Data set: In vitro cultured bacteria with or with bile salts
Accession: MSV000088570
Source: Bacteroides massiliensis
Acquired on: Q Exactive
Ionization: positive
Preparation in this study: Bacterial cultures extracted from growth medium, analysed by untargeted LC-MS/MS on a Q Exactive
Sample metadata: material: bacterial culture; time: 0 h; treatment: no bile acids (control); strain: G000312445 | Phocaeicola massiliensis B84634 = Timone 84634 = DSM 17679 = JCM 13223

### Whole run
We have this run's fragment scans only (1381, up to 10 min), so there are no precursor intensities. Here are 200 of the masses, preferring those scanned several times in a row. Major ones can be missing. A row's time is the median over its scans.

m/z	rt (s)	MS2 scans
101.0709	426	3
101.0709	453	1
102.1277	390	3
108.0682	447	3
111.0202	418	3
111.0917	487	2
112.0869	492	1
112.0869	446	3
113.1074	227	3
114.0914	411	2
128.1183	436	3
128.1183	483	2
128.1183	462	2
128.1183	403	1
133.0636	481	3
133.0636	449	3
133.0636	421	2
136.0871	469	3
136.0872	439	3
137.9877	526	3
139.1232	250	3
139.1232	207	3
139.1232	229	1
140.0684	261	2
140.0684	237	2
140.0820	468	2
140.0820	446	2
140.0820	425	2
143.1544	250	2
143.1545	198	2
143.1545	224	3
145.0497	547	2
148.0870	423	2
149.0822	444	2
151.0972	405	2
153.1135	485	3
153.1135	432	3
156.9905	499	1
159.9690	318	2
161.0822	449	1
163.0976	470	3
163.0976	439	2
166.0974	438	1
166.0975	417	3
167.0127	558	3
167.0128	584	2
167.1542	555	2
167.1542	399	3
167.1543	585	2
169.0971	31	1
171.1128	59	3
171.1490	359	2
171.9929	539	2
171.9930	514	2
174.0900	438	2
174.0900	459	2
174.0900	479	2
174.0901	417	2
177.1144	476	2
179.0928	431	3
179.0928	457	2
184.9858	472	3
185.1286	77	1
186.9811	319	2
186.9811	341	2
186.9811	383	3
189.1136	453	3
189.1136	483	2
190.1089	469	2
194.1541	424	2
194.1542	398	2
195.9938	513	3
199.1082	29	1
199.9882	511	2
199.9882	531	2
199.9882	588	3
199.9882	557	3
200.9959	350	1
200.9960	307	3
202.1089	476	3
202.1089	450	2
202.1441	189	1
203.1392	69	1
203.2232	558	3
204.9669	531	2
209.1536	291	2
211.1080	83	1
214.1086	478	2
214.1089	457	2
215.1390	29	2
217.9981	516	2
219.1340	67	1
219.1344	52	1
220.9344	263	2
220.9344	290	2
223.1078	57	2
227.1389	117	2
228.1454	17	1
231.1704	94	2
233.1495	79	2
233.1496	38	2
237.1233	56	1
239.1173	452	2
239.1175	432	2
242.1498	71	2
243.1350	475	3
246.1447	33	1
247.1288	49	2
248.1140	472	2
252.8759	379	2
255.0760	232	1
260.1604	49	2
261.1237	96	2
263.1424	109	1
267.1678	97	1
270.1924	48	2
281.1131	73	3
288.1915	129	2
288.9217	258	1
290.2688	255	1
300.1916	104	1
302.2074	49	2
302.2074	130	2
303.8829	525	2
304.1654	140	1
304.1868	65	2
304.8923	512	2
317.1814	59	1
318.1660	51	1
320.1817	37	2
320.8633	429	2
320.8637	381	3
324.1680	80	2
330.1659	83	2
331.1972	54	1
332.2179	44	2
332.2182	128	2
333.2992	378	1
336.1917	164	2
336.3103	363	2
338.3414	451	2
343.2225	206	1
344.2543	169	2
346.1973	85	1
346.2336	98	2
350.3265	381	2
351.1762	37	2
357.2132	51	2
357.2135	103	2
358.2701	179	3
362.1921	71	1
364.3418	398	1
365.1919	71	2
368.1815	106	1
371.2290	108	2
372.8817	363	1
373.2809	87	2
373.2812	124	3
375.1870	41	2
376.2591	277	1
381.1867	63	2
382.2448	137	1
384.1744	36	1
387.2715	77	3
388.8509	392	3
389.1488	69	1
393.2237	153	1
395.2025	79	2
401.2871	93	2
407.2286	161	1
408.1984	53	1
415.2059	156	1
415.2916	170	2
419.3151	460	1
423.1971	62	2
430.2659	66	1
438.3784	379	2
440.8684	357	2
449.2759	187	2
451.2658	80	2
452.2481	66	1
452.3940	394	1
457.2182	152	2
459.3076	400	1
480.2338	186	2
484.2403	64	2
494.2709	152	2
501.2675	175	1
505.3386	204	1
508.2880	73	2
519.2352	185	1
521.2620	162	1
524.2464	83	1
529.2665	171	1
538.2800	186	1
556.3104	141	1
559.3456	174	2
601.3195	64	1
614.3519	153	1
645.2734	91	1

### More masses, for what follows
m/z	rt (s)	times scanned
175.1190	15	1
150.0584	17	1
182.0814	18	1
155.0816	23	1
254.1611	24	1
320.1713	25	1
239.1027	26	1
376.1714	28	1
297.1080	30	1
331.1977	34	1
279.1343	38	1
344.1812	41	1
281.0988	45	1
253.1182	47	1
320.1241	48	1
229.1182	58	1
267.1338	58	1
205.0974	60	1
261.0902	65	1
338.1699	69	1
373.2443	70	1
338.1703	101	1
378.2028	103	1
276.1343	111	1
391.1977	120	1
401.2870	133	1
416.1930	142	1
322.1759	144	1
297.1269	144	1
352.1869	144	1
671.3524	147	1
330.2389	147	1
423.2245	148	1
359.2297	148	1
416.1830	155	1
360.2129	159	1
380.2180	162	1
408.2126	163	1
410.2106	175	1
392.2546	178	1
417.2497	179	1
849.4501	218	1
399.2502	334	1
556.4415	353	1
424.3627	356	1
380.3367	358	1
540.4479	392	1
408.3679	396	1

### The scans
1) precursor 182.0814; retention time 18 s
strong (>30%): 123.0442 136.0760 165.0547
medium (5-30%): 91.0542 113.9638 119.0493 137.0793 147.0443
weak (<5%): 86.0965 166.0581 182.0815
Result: [M+H]+, C9H11NO3, NC(Cc1ccc(O)cc1)C(=O)O, Tyrosine [level 2]. (Organic acids and derivatives / Carboxylic acids and derivatives).
Peak assignments:
- 91.0542: C7H7+ (loss of C2H5NO3)
- 119.0493: C8H7O+ (loss of CH5NO2)
- 123.0442: C7H7O2+ (loss of C2H5NO)
- 136.0760: C8H10NO+ (loss of CH2O2)
- 147.0443: C9H7O2+ (loss of H2O + NH3)
- 165.0547: C9H9O3+ (loss of NH3)
- 182.0815: C9H12NO3+ precursor

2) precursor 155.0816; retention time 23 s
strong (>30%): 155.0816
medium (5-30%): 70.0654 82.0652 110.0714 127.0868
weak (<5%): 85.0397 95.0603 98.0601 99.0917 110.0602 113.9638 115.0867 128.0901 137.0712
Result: Likely Cyclo-prolylglycine, O=C1NCC(=O)N2CCCC12 or a close isomer (C7H10N2O2, [M+H]+). Class: Carboxylic acids and derivatives.
Peak assignments:
- 70.0654: C4H8N+ (loss of C3H3NO2)
- 82.0652: C5H8N+ (loss of C2H3NO2)
- 85.0397: C3H5N2O+ (loss of C4H6O)
- 95.0603: C5H7N2+ (loss of C2H4O2)
- 98.0601: C5H8NO+ (loss of C2H3NO)
- 99.0917: C5H11N2+ (loss of C2O2)
- 110.0602: C6H8NO+ (loss of CH3NO)
- 127.0868: C6H11N2O+ (loss of CO)
- 137.0712: C7H9N2O+ (loss of H2O)
- 155.0816: C7H11N2O2+ precursor

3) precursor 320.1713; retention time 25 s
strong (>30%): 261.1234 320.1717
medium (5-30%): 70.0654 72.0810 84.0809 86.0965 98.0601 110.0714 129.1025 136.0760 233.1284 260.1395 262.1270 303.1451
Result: [M+H]+ of C15H21N5O3; a weak lead is N=C(N)NCCCC1NC(=O)C(Cc2ccc(O)cc2)NC1=O or something close to it.
Peak assignments:
- 70.0654: C4H8N+
- 72.0810: C4H10N+
- 84.0809: C5H10N+
- 86.0965: C5H12N+
- 98.0601: C5H8NO+
- 110.0714: C5H8N3+
- 129.1025: C6H13N2O+ (loss of C9H9N3O2)
- 136.0760: C8H10NO+ (loss of C7H12N4O2)
- 233.1284: C13H17N2O2+ (loss of C2H5N3O)
- 260.1395: C14H18N3O2+ (loss of CH4N2O)
- 261.1234: C14H17N2O3+ (loss of CH5N3)
- 303.1451: C15H19N4O3+ (loss of NH3)
- 320.1717: C15H22N5O3+ precursor

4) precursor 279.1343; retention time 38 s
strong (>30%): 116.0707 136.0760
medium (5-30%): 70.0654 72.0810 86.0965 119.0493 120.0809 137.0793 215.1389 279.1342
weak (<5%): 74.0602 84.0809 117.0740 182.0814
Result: Neutral formula C14H18N2O4 ([M+H]+); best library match tyrosyl-proline, SMILES NC(Cc1ccc(O)cc1)C(=O)N1CCCC1C(=O)O. Class: Organic acids and derivatives > Carboxylic acids and derivatives.
Peak assignments:
- 70.0654: C4H8N+ pyrrolinium (proline/pyrrolidine immonium)
- 72.0810: C4H10N+
- 84.0809: C5H10N+ (loss of C9H9NO4)
- 86.0965: C5H12N+ (loss of C9H7NO4)
- 116.0707: C5H10NO2+ (piece *N1CCCC1C(=O)O)
- 119.0493: C8H7O+ (loss of C6H12N2O3)
- 120.0809: C8H10N+ phenylalanine immonium
- 136.0760: C8H10NO+ tyrosine immonium
- 279.1342: C14H19N2O4+ precursor

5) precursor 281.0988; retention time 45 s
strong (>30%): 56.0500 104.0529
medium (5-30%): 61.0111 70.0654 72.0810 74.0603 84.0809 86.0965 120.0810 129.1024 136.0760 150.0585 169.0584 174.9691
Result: Likely H-met-met-oh, CSCCC(N)C(=O)NC(CCSC)C(=O)O or a close isomer (C10H20N2O3S2, [M+H]+). Class: Carboxylic acids and derivatives.
Peak assignments:
- 56.0500: C3H6N+
- 61.0111: C2H5S+
- 70.0654: C4H8N+
- 72.0810: C4H10N+
- 74.0603: C3H8NO+
- 84.0809: C5H10N+ (loss of C5H11NO3S2)
- 86.0965: C5H12N+ (loss of C5H9NO3S2)
- 104.0529: C4H10NS+ (loss of C6H11NO3S)
- 120.0810: C8H10N+
- 129.1024: C6H13N2O+ (loss of C4H8O2S2)
- 136.0760: C8H10NO+
- 150.0585: C5H12NO2S+ (loss of C5H9NOS)

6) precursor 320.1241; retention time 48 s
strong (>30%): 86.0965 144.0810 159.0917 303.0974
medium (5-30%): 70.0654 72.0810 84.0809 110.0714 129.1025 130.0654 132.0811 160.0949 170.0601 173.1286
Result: Likely Tryptophyl-Aspartate, NC(Cc1c[nH]c2ccccc12)C(=O)NC(CC(=O)O)C(=O)O or a close isomer (C15H17N3O5, [M+H]+). Class: Carboxylic acids and derivatives.
Peak assignments:
- 70.0654: C4H8N+
- 72.0810: C4H10N+
- 84.0809: C5H10N+
- 86.0965: C5H12N+
- 110.0714: C5H8N3+
- 129.1025: C6H13N2O+ (loss of C9H5NO4)
- 130.0654: C9H8N+ (loss of C6H10N2O5)
- 132.0811: C9H10N+ (loss of C6H8N2O5)
- 144.0810: C10H10N+ (loss of C5H8N2O5)
- 159.0917: C10H11N2+ (loss of C5H7NO5)
- 170.0601: C11H8NO+ (loss of C4H10N2O4)
- 303.0974: C15H15N2O5+ (loss of NH3)

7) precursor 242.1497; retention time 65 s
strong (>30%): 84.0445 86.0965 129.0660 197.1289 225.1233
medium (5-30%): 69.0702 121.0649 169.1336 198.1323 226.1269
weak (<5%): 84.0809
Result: [M+H]+ of C11H19N3O3; a weak lead is CC(C)CC1NC(=O)C(CCC(N)=O)NC1=O or something close to it. Class: Carboxylic acids and derivatives.
Peak assignments:
- 69.0702: C5H9+ (loss of C6H11N3O3)
- 84.0445: C4H6NO+ (loss of C7H14N2O2)
- 84.0809: C5H10N+ (loss of C6H10N2O3)
- 86.0965: C5H12N+ (loss of C6H8N2O3)
- 121.0649: C8H9O+ (loss of C3H11N3O2)
- 129.0660: C5H9N2O2+ (loss of C6H11NO)
- 169.1336: C9H17N2O+ (loss of C2H3NO2)
- 197.1289: C10H17N2O2+ (loss of CH3NO)
- 225.1233: C11H17N2O3+ (loss of NH3)

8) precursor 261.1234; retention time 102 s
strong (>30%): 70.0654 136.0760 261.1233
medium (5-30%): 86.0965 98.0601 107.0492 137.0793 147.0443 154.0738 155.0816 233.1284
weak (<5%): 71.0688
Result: [M+H]+ of cyclo(tyrosyl-prolyl) (C14H16N2O3); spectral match. O=C1C(Cc2ccc(O)cc2)N=C(O)C2CCCN12 Stereochemistry is not determined. Class: Organic acids and derivatives > Carboxylic acids and derivatives.
Peak assignments:
- 70.0654: C4H8N+ pyrrolinium (proline/pyrrolidine immonium)
- 98.0601: C5H8NO+ (loss of C9H9NO2)
- 107.0492: C7H7O+ hydroxybenzyl
- 136.0760: C8H10NO+ tyrosine immonium
- 147.0443: C9H7O2+ (loss of C5H10N2O)
- 155.0816: C7H11N2O2+ (piece *C1N=C(O)C2CCCN2C1=O)
- 233.1284: C13H17N2O2+ (loss of CO)
- 261.1233: C14H17N2O3+ precursor

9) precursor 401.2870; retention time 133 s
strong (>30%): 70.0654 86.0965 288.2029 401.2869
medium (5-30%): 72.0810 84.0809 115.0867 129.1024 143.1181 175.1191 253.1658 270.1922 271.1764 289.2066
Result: [M+H]+ of C18H36N6O4; a weak lead is Ile-Arg-Leu, CCC(C)C(N)C(=O)NC(CCCN=C(N)N)C(=O)NC(CC(C)C)C(=O)O or something close to it. Class: Polypeptides.
Peak assignments:
- 70.0654: C4H8N+
- 72.0810: C4H10N+
- 84.0809: C5H10N+
- 86.0965: C5H12N+
- 115.0867: C5H11N2O+
- 129.1024: C6H13N2O+
- 143.1181: C7H15N2O+
- 175.1191: C6H15N4O2+
- 253.1658: C12H21N4O2+ (loss of C6H16N2O2)
- 270.1922: C12H24N5O2+ (loss of C6H13NO2)
- 271.1764: C12H23N4O3+ (loss of C6H14N2O)
- 288.2029: C12H26N5O3+ (loss of C6H11NO)
- 401.2869: C18H37N6O4+ precursor

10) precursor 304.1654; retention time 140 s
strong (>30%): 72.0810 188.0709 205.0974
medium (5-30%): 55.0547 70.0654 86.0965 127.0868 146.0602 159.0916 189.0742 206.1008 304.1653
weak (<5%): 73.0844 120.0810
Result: [M+H]+, C16H21N3O3, CC(C)C(N)C(=O)NC(Cc1c[nH]c2ccccc12)C(=O)O, Val-trp [level 2]. Class: Organic acids and derivatives > Carboxylic acids and derivatives.
Peak assignments:
- 55.0547: C4H7+
- 70.0654: C4H8N+
- 72.0810: C4H10N+ valine immonium
- 86.0965: C5H12N+
- 120.0810: C8H10N+ (loss of C8H12N2O3)
- 127.0868: C6H11N2O+ (loss of C10H11NO2)
- 146.0602: C9H8NO+ (loss of C7H14N2O2)
- 159.0916: C10H11N2+ tryptophan immonium
- 188.0709: C11H10NO2+ (piece *C(Cc1c[nH]c2ccccc12)C(=O)O)
- 205.0974: C11H13N2O2+ (piece *NC(Cc1c[nH]c2ccccc12)C(=O)O)
- 304.1653: C16H22N3O3+ precursor

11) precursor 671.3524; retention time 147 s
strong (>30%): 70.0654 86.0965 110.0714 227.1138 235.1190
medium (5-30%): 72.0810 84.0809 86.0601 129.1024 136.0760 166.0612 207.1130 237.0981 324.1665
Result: [M+H]+ of C32H46N8O8; a weak lead is Tyr-Ala-Leu-Pro-His-Ala, CC(C)CC(NC(=O)C(C)NC(=O)C(N)Cc1ccc(O)cc1)C(=O)N1CCCC1C(=O)NC(Cc1cnc[nH]1)C(=O)NC(C)C(=O)O or something close to it. Class: Polypeptides.
Possible structures for C32H46N8O8 [M+H]+ (probability):
- Tyr-Ala-Leu-Pro-His-Ala, CC(C)CC(NC(=O)C(C)NC(=O)C(N)Cc1ccc(O)cc1)C(=O)N1CCCC1C(=O)NC(Cc1cnc[nH]1)C(=O)NC(C)C(=O)O, p=0.24
- something else, p=0.76
Peak assignments:
- 70.0654: C4H8N+
- 72.0810: C4H10N+
- 84.0809: C5H10N+
- 86.0601: C4H8NO+
- 86.0965: C5H12N+
- 110.0714: C5H8N3+
- 129.1024: C6H13N2O+
- 136.0760: C8H10NO+
- 166.0612: C7H8N3O2+
- 207.1130: C11H15N2O2+
- 227.1138: C9H15N4O3+
- 235.1190: C11H15N4O2+

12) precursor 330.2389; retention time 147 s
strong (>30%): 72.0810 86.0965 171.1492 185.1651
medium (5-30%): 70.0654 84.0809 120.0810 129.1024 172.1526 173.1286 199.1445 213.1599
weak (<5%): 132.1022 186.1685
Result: [M+H]+ of C16H31N3O4; a weak lead is Val-Val-Ile, CCC(C)C(NC(=O)C(NC(=O)C(N)C(C)C)C(C)C)C(=O)O or something close to it. Class: Polypeptides.
Possible structures for C16H31N3O4 [M+H]+ (probability):
- Val-Val-Ile, CCC(C)C(NC(=O)C(NC(=O)C(N)C(C)C)C(C)C)C(=O)O, p=0.21
- Val-Ile-Val, CCC(C)C(NC(=O)C(N)C(C)C)C(=O)NC(C(=O)O)C(C)C, p=0.13
- something else, p=0.66
Peak assignments:
- 70.0654: C4H8N+
- 72.0810: C4H10N+
- 84.0809: C5H10N+
- 86.0965: C5H12N+
- 120.0810: C8H10N+
- 129.1024: C6H13N2O+
- 132.1022: C6H14NO2+ (loss of C10H18N2O2)
- 171.1492: C9H19N2O+ (loss of C7H13NO3)
- 173.1286: C8H17N2O2+ (loss of C8H15NO2)
- 185.1651: C10H21N2O+ (loss of C6H11NO3)
- 199.1445: C10H19N2O2+ (loss of C6H13NO2)
- 213.1599: C11H21N2O2+ (loss of C5H11NO2)

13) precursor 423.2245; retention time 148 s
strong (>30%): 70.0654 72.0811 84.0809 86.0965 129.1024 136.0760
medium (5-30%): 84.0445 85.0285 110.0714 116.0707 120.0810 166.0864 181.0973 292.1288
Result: [M+H]+ of C20H30N4O6; a weak lead is Ile-Gln-Tyr, CCC(C)C(N)C(=O)NC(CCC(N)=O)C(=O)NC(Cc1ccc(O)cc1)C(=O)O or something close to it.
Possible structures for C20H30N4O6 [M+H]+ (probability):
- Ile-Gln-Tyr, CCC(C)C(N)C(=O)NC(CCC(N)=O)C(=O)NC(Cc1ccc(O)cc1)C(=O)O, p=0.22
- Leu-Gln-Tyr, CC(C)CC(N)C(=O)NC(CCC(N)=O)C(=O)NC(Cc1ccc(O)cc1)C(=O)O, p=0.04
- something else, p=0.74
Peak assignments:
- 70.0654: C4H8N+
- 72.0811: C4H10N+
- 84.0445: C4H6NO+
- 84.0809: C5H10N+
- 85.0285: C4H5O2+
- 86.0965: C5H12N+
- 110.0714: C5H8N3+
- 116.0707: C5H10NO2+
- 120.0810: C8H10N+
- 129.1024: C6H13N2O+
- 136.0760: C8H10NO+
- 166.0864: C9H12NO2+
- 181.0973: C9H13N2O2+
- 292.1288: C14H18N3O4+ (loss of C6H13NO2)

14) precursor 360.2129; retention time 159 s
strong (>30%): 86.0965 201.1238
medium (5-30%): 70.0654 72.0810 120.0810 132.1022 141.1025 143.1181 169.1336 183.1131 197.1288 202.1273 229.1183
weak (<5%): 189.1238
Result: [M+H]+ of C16H29N3O6; a weak lead is Leu-Asp-Ile, CCC(C)C(NC(=O)C(CC(=O)O)NC(=O)C(N)CC(C)C)C(=O)O or something close to it.
Peak assignments:
- 70.0654: C4H8N+
- 72.0810: C4H10N+
- 86.0965: C5H12N+
- 120.0810: C8H10N+
- 132.1022: C6H14NO2+
- 141.1025: C7H13N2O+
- 143.1181: C7H15N2O+
- 169.1336: C9H17N2O+ (loss of C7H13NO5)
- 183.1131: C9H15N2O2+ (loss of C7H15NO4)
- 189.1238: C8H17N2O3+ (loss of C8H13NO3)
- 197.1288: C10H17N2O2+ (loss of C6H13NO4)
- 201.1238: C9H17N2O3+ (loss of C7H13NO3)
- 229.1183: C10H17N2O4+ (loss of C6H13NO2)

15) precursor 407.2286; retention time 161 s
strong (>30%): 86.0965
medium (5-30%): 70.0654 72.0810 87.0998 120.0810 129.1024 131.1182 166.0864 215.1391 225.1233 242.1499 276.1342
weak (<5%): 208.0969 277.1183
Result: [M+H]+ of C20H30N4O5; a weak lead is Leu-Gln-Phe, CC(C)CC(N)C(=O)NC(CCC(N)=O)C(=O)NC(Cc1ccccc1)C(=O)O or something close to it. Class: Polypeptides.
Peak assignments:
- 70.0654: C4H8N+
- 72.0810: C4H10N+
- 86.0965: C5H12N+
- 120.0810: C8H10N+
- 129.1024: C6H13N2O+
- 131.1182: C6H15N2O+
- 166.0864: C9H12NO2+
- 208.0969: C11H14NO3+ (loss of C9H17N3O2)
- 215.1391: C10H19N2O3+ (loss of C10H12N2O2)
- 225.1233: C11H17N2O3+ (loss of C9H14N2O2)
- 242.1499: C11H20N3O3+ (loss of C9H11NO2)
- 276.1342: C14H18N3O3+ (loss of C6H13NO2)
- 277.1183: C14H17N2O4+ (loss of C6H14N2O)

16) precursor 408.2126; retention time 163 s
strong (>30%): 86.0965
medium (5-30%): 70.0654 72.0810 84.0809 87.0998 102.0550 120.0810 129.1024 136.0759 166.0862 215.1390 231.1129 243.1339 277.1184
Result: [M+H]+ of C20H29N3O6; a weak lead is Ile-Glu-Phe, CCC(C)C(N)C(=O)NC(CCC(=O)O)C(=O)NC(Cc1ccccc1)C(=O)O or something close to it.
Possible structures for C20H29N3O6 [M+H]+ (probability):
- Ile-Glu-Phe, CCC(C)C(N)C(=O)NC(CCC(=O)O)C(=O)NC(Cc1ccccc1)C(=O)O, p=0.34
- Leu-Glu-Phe, CC(C)CC(N)C(=O)NC(CCC(=O)O)C(=O)NC(Cc1ccccc1)C(=O)O, p=0.09
- Glu-Ile-Phe, CCC(C)C(NC(=O)C(N)CCC(=O)O)C(=O)NC(Cc1ccccc1)C(=O)O, p=0.04
- something else, p=0.53
Peak assignments:
- 70.0654: C4H8N+
- 72.0810: C4H10N+
- 84.0809: C5H10N+
- 86.0965: C5H12N+
- 102.0550: C4H8NO2+
- 120.0810: C8H10N+
- 129.1024: C6H13N2O+
- 136.0759: C8H10NO+
- 166.0862: C9H12NO2+
- 215.1390: C10H19N2O3+ (loss of C10H11NO3)
- 231.1129: C13H15N2O2+ (loss of C7H15NO4)
- 243.1339: C11H19N2O4+ (loss of C9H11NO2)
- 277.1184: C14H17N2O4+ (loss of C6H13NO2)

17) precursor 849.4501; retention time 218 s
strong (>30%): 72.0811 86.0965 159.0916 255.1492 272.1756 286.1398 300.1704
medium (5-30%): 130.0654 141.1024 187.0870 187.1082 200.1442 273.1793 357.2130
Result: [M+H]+ of C43H60N8O10; a weak lead is CCC(C)C(NC(=O)C(N)Cc1c[nH]c2ccccc12)C(=O)NC(CC(C)C)C(=O)NCC(=O)NC(CC(=O)O)C(=O)NC(C(=O)NC(Cc1ccccc1)C(=O)O)C(C)C or something close to it. Class: Polypeptides.
Peak assignments:
- 72.0811: C4H10N+
- 86.0965: C5H12N+
- 130.0654: C9H8N+
- 141.1024: C7H13N2O+
- 159.0916: C10H11N2+
- 187.0870: C11H11N2O+
- 187.1082: C8H15N2O3+
- 200.1442: C14H18N+
- 255.1492: C16H19N2O+
- 272.1756: C16H22N3O+
- 286.1398: C12H20N3O5+
- 300.1704: C17H22N3O2+

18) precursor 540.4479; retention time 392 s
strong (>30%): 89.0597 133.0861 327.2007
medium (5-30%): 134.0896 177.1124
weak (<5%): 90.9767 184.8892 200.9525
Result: [M+NH4]+ of C28H58O8; a weak lead is CCCCCCCCCCCCCCOCCOCCOCCOCCOCCOCCOCCO or something close to it. Class: Organooxygen compounds.
Peak assignments:
- 327.2007: C14H31O8+

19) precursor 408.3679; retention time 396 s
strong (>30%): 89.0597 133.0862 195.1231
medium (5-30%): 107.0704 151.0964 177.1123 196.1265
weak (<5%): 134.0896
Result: [M+NH4]+ of C22H46O5; a weak lead is 2-[2-[2-(2-tetradecoxyethoxy)ethoxy]ethoxy]ethanol, CCCCCCCCCCCCCCOCCOCCOCCOCCO or something close to it. Class: Organooxygen compounds.
Peak assignments:
- 107.0704: C4H11O3+
- 151.0964: C6H15O4+
- 195.1231: C8H19O5+

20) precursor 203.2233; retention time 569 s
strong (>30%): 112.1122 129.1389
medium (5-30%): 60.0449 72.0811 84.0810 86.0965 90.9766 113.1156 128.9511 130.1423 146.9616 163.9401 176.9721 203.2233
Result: [M+H]+ of C10H26N4, probably Spermine, NCCCNCCCCNCCCN. Some main peaks are unassigned, so the spectrum may be mixed.

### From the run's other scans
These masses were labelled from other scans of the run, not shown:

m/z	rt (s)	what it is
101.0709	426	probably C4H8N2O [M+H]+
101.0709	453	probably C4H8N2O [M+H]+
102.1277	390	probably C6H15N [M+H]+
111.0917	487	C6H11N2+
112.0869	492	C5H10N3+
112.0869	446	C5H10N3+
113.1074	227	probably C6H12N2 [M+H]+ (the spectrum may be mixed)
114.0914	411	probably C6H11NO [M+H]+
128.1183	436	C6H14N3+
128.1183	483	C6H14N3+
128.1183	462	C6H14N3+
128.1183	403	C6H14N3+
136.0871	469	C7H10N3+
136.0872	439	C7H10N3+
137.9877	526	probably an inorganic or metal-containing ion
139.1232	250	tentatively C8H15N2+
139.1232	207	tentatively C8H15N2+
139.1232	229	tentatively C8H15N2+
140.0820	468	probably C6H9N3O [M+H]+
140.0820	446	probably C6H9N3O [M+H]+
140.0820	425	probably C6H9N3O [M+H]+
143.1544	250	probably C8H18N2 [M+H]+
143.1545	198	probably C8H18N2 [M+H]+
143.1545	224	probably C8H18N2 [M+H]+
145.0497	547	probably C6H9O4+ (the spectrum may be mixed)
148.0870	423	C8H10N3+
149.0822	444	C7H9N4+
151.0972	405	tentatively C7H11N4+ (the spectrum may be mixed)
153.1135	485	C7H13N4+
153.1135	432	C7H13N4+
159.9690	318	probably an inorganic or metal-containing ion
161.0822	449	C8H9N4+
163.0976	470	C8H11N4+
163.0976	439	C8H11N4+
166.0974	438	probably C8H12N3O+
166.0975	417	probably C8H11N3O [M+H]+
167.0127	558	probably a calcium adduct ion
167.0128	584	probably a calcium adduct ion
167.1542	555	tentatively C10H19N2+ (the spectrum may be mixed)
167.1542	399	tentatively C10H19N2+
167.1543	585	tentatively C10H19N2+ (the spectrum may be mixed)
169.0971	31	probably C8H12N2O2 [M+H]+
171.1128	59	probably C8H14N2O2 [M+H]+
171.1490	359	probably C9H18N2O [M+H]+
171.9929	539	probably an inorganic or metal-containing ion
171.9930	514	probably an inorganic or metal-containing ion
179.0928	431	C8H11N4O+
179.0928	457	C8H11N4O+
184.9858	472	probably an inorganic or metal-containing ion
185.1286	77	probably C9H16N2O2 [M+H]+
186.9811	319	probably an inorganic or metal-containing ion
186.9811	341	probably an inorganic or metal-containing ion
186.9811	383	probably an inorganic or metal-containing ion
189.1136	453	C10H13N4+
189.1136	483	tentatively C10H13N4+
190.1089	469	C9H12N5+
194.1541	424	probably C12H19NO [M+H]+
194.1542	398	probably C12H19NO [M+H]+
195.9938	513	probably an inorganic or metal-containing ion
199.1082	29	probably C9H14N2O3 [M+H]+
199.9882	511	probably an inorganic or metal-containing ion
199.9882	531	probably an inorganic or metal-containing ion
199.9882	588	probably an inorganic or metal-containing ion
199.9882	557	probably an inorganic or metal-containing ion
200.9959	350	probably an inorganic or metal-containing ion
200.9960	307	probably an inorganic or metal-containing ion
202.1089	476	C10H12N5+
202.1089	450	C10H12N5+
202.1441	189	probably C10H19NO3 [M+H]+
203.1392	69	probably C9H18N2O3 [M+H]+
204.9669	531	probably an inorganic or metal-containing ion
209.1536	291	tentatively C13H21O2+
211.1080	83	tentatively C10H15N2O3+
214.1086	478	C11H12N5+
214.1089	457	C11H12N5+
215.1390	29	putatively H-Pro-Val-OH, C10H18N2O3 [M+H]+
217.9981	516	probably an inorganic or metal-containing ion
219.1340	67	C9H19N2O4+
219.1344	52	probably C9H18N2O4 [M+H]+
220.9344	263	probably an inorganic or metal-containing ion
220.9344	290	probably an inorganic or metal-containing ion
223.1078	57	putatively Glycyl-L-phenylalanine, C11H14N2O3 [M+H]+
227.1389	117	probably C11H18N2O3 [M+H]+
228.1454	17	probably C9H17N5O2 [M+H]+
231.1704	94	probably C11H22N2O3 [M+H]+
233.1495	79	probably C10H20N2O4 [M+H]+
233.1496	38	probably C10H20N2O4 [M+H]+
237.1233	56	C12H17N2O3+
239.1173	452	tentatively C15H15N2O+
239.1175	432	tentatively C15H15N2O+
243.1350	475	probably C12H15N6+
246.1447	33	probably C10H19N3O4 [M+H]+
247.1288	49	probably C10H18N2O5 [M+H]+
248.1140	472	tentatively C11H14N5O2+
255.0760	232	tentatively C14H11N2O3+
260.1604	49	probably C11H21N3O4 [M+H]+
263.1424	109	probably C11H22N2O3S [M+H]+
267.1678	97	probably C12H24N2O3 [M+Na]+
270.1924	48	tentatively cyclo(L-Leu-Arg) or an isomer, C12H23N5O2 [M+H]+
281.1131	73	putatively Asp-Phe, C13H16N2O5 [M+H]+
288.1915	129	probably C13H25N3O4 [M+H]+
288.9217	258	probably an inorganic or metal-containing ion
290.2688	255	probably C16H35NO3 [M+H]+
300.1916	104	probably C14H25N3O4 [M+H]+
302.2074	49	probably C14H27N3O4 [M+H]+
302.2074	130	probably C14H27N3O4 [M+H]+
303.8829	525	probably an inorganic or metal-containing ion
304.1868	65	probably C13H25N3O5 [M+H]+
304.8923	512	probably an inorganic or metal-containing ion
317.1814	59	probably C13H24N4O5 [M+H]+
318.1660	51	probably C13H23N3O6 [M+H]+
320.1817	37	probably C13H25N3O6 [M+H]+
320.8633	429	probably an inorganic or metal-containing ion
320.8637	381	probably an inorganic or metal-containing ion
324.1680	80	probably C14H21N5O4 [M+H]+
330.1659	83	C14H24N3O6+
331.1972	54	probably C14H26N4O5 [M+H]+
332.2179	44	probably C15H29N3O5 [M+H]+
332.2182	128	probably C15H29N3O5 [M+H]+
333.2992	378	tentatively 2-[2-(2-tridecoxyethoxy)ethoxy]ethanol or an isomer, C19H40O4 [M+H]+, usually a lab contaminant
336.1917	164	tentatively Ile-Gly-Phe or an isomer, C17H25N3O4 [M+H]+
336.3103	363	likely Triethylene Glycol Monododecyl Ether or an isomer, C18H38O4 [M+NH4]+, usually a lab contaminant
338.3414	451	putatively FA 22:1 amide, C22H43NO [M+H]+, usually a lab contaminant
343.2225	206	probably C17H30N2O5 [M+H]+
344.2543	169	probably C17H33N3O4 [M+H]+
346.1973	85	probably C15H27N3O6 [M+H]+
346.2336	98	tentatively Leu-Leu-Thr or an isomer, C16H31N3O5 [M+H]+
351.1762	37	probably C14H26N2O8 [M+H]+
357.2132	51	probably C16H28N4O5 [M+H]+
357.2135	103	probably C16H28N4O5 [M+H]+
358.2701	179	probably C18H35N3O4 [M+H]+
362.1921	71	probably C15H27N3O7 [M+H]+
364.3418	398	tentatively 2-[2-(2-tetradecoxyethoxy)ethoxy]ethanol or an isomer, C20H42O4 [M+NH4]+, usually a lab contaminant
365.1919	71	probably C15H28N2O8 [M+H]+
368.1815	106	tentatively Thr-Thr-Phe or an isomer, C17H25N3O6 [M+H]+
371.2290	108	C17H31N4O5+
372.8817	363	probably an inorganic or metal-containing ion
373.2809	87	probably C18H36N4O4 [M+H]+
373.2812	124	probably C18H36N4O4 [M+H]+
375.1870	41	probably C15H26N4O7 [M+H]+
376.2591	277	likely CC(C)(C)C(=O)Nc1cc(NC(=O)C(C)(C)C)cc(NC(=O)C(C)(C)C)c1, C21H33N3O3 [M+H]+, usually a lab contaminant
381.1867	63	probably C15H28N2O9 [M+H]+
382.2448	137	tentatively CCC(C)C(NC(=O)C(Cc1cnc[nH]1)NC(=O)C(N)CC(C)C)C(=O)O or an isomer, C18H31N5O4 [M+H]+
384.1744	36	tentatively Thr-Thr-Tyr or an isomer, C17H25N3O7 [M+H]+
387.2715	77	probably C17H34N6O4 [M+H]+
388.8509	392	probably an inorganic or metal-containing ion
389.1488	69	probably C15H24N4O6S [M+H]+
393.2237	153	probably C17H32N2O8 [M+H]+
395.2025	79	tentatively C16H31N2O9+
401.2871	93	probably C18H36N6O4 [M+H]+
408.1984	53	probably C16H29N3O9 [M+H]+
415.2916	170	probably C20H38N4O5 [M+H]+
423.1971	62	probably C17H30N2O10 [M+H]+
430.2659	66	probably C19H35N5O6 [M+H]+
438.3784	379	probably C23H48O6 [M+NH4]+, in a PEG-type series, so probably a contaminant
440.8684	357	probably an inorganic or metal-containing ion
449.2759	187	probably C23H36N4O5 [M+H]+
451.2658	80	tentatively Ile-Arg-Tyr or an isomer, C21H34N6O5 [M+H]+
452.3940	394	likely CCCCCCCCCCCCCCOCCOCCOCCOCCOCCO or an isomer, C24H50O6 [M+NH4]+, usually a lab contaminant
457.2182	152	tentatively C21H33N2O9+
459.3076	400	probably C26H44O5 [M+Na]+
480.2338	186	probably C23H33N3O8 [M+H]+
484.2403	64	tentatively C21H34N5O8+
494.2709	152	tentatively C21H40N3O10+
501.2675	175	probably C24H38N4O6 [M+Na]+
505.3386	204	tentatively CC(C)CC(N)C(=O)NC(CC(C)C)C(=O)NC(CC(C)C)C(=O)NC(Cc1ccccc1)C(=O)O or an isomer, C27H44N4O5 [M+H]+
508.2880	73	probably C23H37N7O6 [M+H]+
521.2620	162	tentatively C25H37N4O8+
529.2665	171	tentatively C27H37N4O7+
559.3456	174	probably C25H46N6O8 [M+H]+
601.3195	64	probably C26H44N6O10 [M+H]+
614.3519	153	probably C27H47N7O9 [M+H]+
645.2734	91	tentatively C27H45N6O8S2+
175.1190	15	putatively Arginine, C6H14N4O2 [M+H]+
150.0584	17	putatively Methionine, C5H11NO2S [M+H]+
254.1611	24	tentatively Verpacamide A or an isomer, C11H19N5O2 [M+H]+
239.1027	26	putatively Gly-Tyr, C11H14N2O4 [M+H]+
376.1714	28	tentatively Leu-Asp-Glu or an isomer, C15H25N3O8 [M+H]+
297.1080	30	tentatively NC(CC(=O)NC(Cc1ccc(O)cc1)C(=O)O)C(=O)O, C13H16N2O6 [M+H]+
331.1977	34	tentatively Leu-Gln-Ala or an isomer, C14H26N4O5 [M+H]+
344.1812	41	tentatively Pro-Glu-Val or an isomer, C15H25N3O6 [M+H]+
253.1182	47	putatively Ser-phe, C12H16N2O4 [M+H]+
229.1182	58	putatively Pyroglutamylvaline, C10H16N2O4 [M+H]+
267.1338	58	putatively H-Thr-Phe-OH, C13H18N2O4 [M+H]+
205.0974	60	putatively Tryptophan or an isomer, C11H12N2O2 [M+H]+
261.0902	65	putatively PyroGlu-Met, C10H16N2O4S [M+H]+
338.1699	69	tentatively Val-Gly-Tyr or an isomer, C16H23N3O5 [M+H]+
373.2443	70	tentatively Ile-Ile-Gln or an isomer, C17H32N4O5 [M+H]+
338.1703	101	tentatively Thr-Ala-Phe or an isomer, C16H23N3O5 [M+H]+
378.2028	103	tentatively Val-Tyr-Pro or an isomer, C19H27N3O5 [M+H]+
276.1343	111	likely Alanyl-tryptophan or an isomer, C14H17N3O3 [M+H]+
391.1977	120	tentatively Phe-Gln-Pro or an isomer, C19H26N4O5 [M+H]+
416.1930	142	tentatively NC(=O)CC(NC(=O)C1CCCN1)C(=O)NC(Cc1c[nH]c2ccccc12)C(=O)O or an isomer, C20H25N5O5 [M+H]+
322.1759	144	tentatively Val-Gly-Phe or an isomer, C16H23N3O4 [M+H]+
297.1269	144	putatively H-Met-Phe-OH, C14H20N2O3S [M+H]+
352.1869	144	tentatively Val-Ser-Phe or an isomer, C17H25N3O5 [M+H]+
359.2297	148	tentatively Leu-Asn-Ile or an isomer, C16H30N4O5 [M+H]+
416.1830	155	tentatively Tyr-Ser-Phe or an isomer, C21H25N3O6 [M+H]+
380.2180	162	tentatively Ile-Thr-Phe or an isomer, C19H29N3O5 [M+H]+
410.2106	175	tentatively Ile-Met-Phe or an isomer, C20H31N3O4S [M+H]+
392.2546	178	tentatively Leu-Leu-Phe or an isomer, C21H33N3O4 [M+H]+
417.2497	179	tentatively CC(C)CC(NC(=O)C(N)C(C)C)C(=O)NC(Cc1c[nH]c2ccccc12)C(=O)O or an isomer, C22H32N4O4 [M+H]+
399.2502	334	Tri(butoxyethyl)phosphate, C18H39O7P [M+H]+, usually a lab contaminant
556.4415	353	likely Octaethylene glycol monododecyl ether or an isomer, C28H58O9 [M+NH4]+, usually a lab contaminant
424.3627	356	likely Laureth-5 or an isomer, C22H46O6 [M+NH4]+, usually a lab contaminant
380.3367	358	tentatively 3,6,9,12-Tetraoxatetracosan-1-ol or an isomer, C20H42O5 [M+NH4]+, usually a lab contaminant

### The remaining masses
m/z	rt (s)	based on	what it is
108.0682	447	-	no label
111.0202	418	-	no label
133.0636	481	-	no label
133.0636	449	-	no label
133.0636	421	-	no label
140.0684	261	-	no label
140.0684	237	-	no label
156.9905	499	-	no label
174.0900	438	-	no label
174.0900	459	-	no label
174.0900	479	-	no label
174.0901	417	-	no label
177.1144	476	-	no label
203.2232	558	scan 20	likely Spermine, C10H26N4 [M+H]+ (the spectrum may be mixed)
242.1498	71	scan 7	tentatively CC(C)CC1NC(=O)C(CCC(N)=O)NC1=O or an isomer, C11H19N3O3 [M+H]+
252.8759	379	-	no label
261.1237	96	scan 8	putatively cyclo(tyrosyl-prolyl), C14H16N2O3 [M+H]+
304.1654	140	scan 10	putatively Val-trp, C16H21N3O3 [M+H]+
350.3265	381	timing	probably [M+NH4]+ of the molecule that gives 333.2992 (tentatively 2-[2-(2-tridecoxyethoxy)ethoxy]ethanol or an isomer), usually a lab contaminant
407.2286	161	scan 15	tentatively Leu-Gln-Phe or an isomer, C20H30N4O5 [M+H]+
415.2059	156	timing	probably [M+Na]+ of the molecule that gives 393.2237 (C17H32N2O8)
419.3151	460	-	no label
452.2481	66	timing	probably [M+Na]+ of the molecule that gives 430.2659 (C19H35N5O6)
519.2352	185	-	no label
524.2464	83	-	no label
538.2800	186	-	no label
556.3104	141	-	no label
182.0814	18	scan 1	putatively Tyrosine, C9H11NO3 [M+H]+
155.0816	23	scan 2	likely Cyclo-prolylglycine or an isomer, C7H10N2O2 [M+H]+
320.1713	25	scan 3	tentatively N=C(N)NCCCC1NC(=O)C(Cc2ccc(O)cc2)NC1=O or an isomer, C15H21N5O3 [M+H]+
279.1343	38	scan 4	putatively tyrosyl-proline, C14H18N2O4 [M+H]+
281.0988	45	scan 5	likely H-met-met-oh or an isomer, C10H20N2O3S2 [M+H]+
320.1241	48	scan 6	likely Tryptophyl-Aspartate or an isomer, C15H17N3O5 [M+H]+
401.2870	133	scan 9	tentatively Ile-Arg-Leu or an isomer, C18H36N6O4 [M+H]+
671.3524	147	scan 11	tentatively Tyr-Ala-Leu-Pro-His-Ala or an isomer, C32H46N8O8 [M+H]+
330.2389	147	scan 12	tentatively Val-Val-Ile or an isomer, C16H31N3O4 [M+H]+
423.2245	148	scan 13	tentatively Ile-Gln-Tyr or an isomer, C20H30N4O6 [M+H]+
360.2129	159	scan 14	tentatively Leu-Asp-Ile or an isomer, C16H29N3O6 [M+H]+
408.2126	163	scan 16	tentatively Ile-Glu-Phe or an isomer, C20H29N3O6 [M+H]+
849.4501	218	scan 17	tentatively CCC(C)C(NC(=O)C(N)Cc1c[nH]c2ccccc12)C(=O)NC(CC(C)C)C(=O)NCC(=O)NC(CC(=O)O)C(=O)NC(C(=O)NC(Cc1ccccc1)C(=O)O)C(C)C or an isomer, C43H60N8O10 [M+H]+
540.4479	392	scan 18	tentatively CCCCCCCCCCCCCCOCCOCCOCCOCCOCCOCCOCCO or an isomer, C28H58O8 [M+NH4]+, usually a lab contaminant
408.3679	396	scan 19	tentatively 2-[2-[2-(2-tetradecoxyethoxy)ethoxy]ethoxy]ethanol or an isomer, C22H46O5 [M+NH4]+, usually a lab contaminant

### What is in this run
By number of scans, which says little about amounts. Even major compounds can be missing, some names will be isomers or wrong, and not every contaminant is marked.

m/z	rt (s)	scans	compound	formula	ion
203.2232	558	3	likely Spermine (the spectrum may be mixed)	C10H26N4	[M+H]+
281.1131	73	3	putatively Asp-Phe	C13H16N2O5	[M+H]+
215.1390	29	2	putatively H-Pro-Val-OH	C10H18N2O3	[M+H]+
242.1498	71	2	tentatively CC(C)CC1NC(=O)C(CCC(N)=O)NC1=O or an isomer	C11H19N3O3	[M+H]+
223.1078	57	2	putatively Glycyl-L-phenylalanine	C11H14N2O3	[M+H]+
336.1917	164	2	tentatively Ile-Gly-Phe or an isomer	C17H25N3O4	[M+H]+
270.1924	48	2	tentatively cyclo(L-Leu-Arg) or an isomer	C12H23N5O2	[M+H]+
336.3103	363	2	likely Triethylene Glycol Monododecyl Ether or an isomer, usually a lab contaminant	C18H38O4	[M+NH4]+
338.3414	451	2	putatively FA 22:1 amide, usually a lab contaminant	C22H43NO	[M+H]+
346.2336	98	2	tentatively Leu-Leu-Thr or an isomer	C16H31N3O5	[M+H]+
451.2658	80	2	tentatively Ile-Arg-Tyr or an isomer	C21H34N6O5	[M+H]+
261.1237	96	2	putatively cyclo(tyrosyl-prolyl)	C14H16N2O3	[M+H]+
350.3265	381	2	tentatively 2-[2-(2-tridecoxyethoxy)ethoxy]ethanol or an isomer, usually a lab contaminant	C19H40O4	probably [M+NH4]+
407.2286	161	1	tentatively Leu-Gln-Phe or an isomer	C20H30N4O5	[M+H]+
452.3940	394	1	likely CCCCCCCCCCCCCCOCCOCCOCCOCCOCCO or an isomer, usually a lab contaminant	C24H50O6	[M+NH4]+
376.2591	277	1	likely CC(C)(C)C(=O)Nc1cc(NC(=O)C(C)(C)C)cc(NC(=O)C(C)(C)C)c1, usually a lab contaminant	C21H33N3O3	[M+H]+
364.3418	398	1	tentatively 2-[2-(2-tetradecoxyethoxy)ethoxy]ethanol or an isomer, usually a lab contaminant	C20H42O4	[M+NH4]+
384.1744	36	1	tentatively Thr-Thr-Tyr or an isomer	C17H25N3O7	[M+H]+
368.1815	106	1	tentatively Thr-Thr-Phe or an isomer	C17H25N3O6	[M+H]+
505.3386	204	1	tentatively CC(C)CC(N)C(=O)NC(CC(C)C)C(=O)NC(CC(C)C)C(=O)NC(Cc1ccccc1)C(=O)O or an isomer	C27H44N4O5	[M+H]+
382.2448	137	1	tentatively CCC(C)C(NC(=O)C(Cc1cnc[nH]1)NC(=O)C(N)CC(C)C)C(=O)O or an isomer	C18H31N5O4	[M+H]+
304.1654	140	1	putatively Val-trp	C16H21N3O3	[M+H]+
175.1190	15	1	putatively Arginine	C6H14N4O2	[M+H]+
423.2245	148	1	tentatively Ile-Gln-Tyr or an isomer	C20H30N4O6	[M+H]+
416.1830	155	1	tentatively Tyr-Ser-Phe or an isomer	C21H25N3O6	[M+H]+
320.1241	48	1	likely Tryptophyl-Aspartate or an isomer	C15H17N3O5	[M+H]+
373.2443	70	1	tentatively Ile-Ile-Gln or an isomer	C17H32N4O5	[M+H]+
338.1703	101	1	tentatively Thr-Ala-Phe or an isomer	C16H23N3O5	[M+H]+
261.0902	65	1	putatively PyroGlu-Met	C10H16N2O4S	[M+H]+
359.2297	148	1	tentatively Leu-Asn-Ile or an isomer	C16H30N4O5	[M+H]+
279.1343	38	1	putatively tyrosyl-proline	C14H18N2O4	[M+H]+
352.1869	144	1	tentatively Val-Ser-Phe or an isomer	C17H25N3O5	[M+H]+
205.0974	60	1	putatively Tryptophan or an isomer	C11H12N2O2	[M+H]+
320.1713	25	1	tentatively N=C(N)NCCCC1NC(=O)C(Cc2ccc(O)cc2)NC1=O or an isomer	C15H21N5O3	[M+H]+
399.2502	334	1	Tri(butoxyethyl)phosphate, usually a lab contaminant	C18H39O7P	[M+H]+
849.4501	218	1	tentatively CCC(C)C(NC(=O)C(N)Cc1c[nH]c2ccccc12)C(=O)NC(CC(C)C)C(=O)NCC(=O)NC(CC(=O)O)C(=O)NC(C(=O)NC(Cc1ccccc1)C(=O)O)C(C)C or an isomer	C43H60N8O10	[M+H]+
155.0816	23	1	likely Cyclo-prolylglycine or an isomer	C7H10N2O2	[M+H]+
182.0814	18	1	putatively Tyrosine	C9H11NO3	[M+H]+
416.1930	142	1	tentatively NC(=O)CC(NC(=O)C1CCCN1)C(=O)NC(Cc1c[nH]c2ccccc12)C(=O)O or an isomer	C20H25N5O5	[M+H]+
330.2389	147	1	tentatively Val-Val-Ile or an isomer	C16H31N3O4	[M+H]+
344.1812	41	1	tentatively Pro-Glu-Val or an isomer	C15H25N3O6	[M+H]+
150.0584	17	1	putatively Methionine	C5H11NO2S	[M+H]+
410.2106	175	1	tentatively Ile-Met-Phe or an isomer	C20H31N3O4S	[M+H]+
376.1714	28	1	tentatively Leu-Asp-Glu or an isomer	C15H25N3O8	[M+H]+
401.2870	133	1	tentatively Ile-Arg-Leu or an isomer	C18H36N6O4	[M+H]+
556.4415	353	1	likely Octaethylene glycol monododecyl ether or an isomer, usually a lab contaminant	C28H58O9	[M+NH4]+
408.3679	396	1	tentatively 2-[2-[2-(2-tetradecoxyethoxy)ethoxy]ethoxy]ethanol or an isomer, usually a lab contaminant	C22H46O5	[M+NH4]+
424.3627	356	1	likely Laureth-5 or an isomer, usually a lab contaminant	C22H46O6	[M+NH4]+
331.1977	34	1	tentatively Leu-Gln-Ala or an isomer	C14H26N4O5	[M+H]+
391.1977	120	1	tentatively Phe-Gln-Pro or an isomer	C19H26N4O5	[M+H]+
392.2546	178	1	tentatively Leu-Leu-Phe or an isomer	C21H33N3O4	[M+H]+
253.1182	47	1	putatively Ser-phe	C12H16N2O4	[M+H]+
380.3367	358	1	tentatively 3,6,9,12-Tetraoxatetracosan-1-ol or an isomer, usually a lab contaminant	C20H42O5	[M+NH4]+
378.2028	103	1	tentatively Val-Tyr-Pro or an isomer	C19H27N3O5	[M+H]+
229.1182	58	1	putatively Pyroglutamylvaline	C10H16N2O4	[M+H]+
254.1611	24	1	tentatively Verpacamide A or an isomer	C11H19N5O2	[M+H]+
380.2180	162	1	tentatively Ile-Thr-Phe or an isomer	C19H29N3O5	[M+H]+
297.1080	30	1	tentatively NC(CC(=O)NC(Cc1ccc(O)cc1)C(=O)O)C(=O)O	C13H16N2O6	[M+H]+
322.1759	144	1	tentatively Val-Gly-Phe or an isomer	C16H23N3O4	[M+H]+
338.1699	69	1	tentatively Val-Gly-Tyr or an isomer	C16H23N3O5	[M+H]+
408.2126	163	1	tentatively Ile-Glu-Phe or an isomer	C20H29N3O6	[M+H]+
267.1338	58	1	putatively H-Thr-Phe-OH	C13H18N2O4	[M+H]+
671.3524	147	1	tentatively Tyr-Ala-Leu-Pro-His-Ala or an isomer	C32H46N8O8	[M+H]+
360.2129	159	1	tentatively Leu-Asp-Ile or an isomer	C16H29N3O6	[M+H]+
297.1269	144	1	putatively H-Met-Phe-OH	C14H20N2O3S	[M+H]+
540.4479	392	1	tentatively CCCCCCCCCCCCCCOCCOCCOCCOCCOCCOCCOCCO or an isomer, usually a lab contaminant	C28H58O8	[M+NH4]+
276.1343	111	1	likely Alanyl-tryptophan or an isomer	C14H17N3O3	[M+H]+
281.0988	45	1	likely H-met-met-oh or an isomer	C10H20N2O3S2	[M+H]+
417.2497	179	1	tentatively CC(C)CC(NC(=O)C(N)C(C)C)C(=O)NC(Cc1c[nH]c2ccccc12)C(=O)O or an isomer	C22H32N4O4	[M+H]+
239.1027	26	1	putatively Gly-Tyr	C11H14N2O4	[M+H]+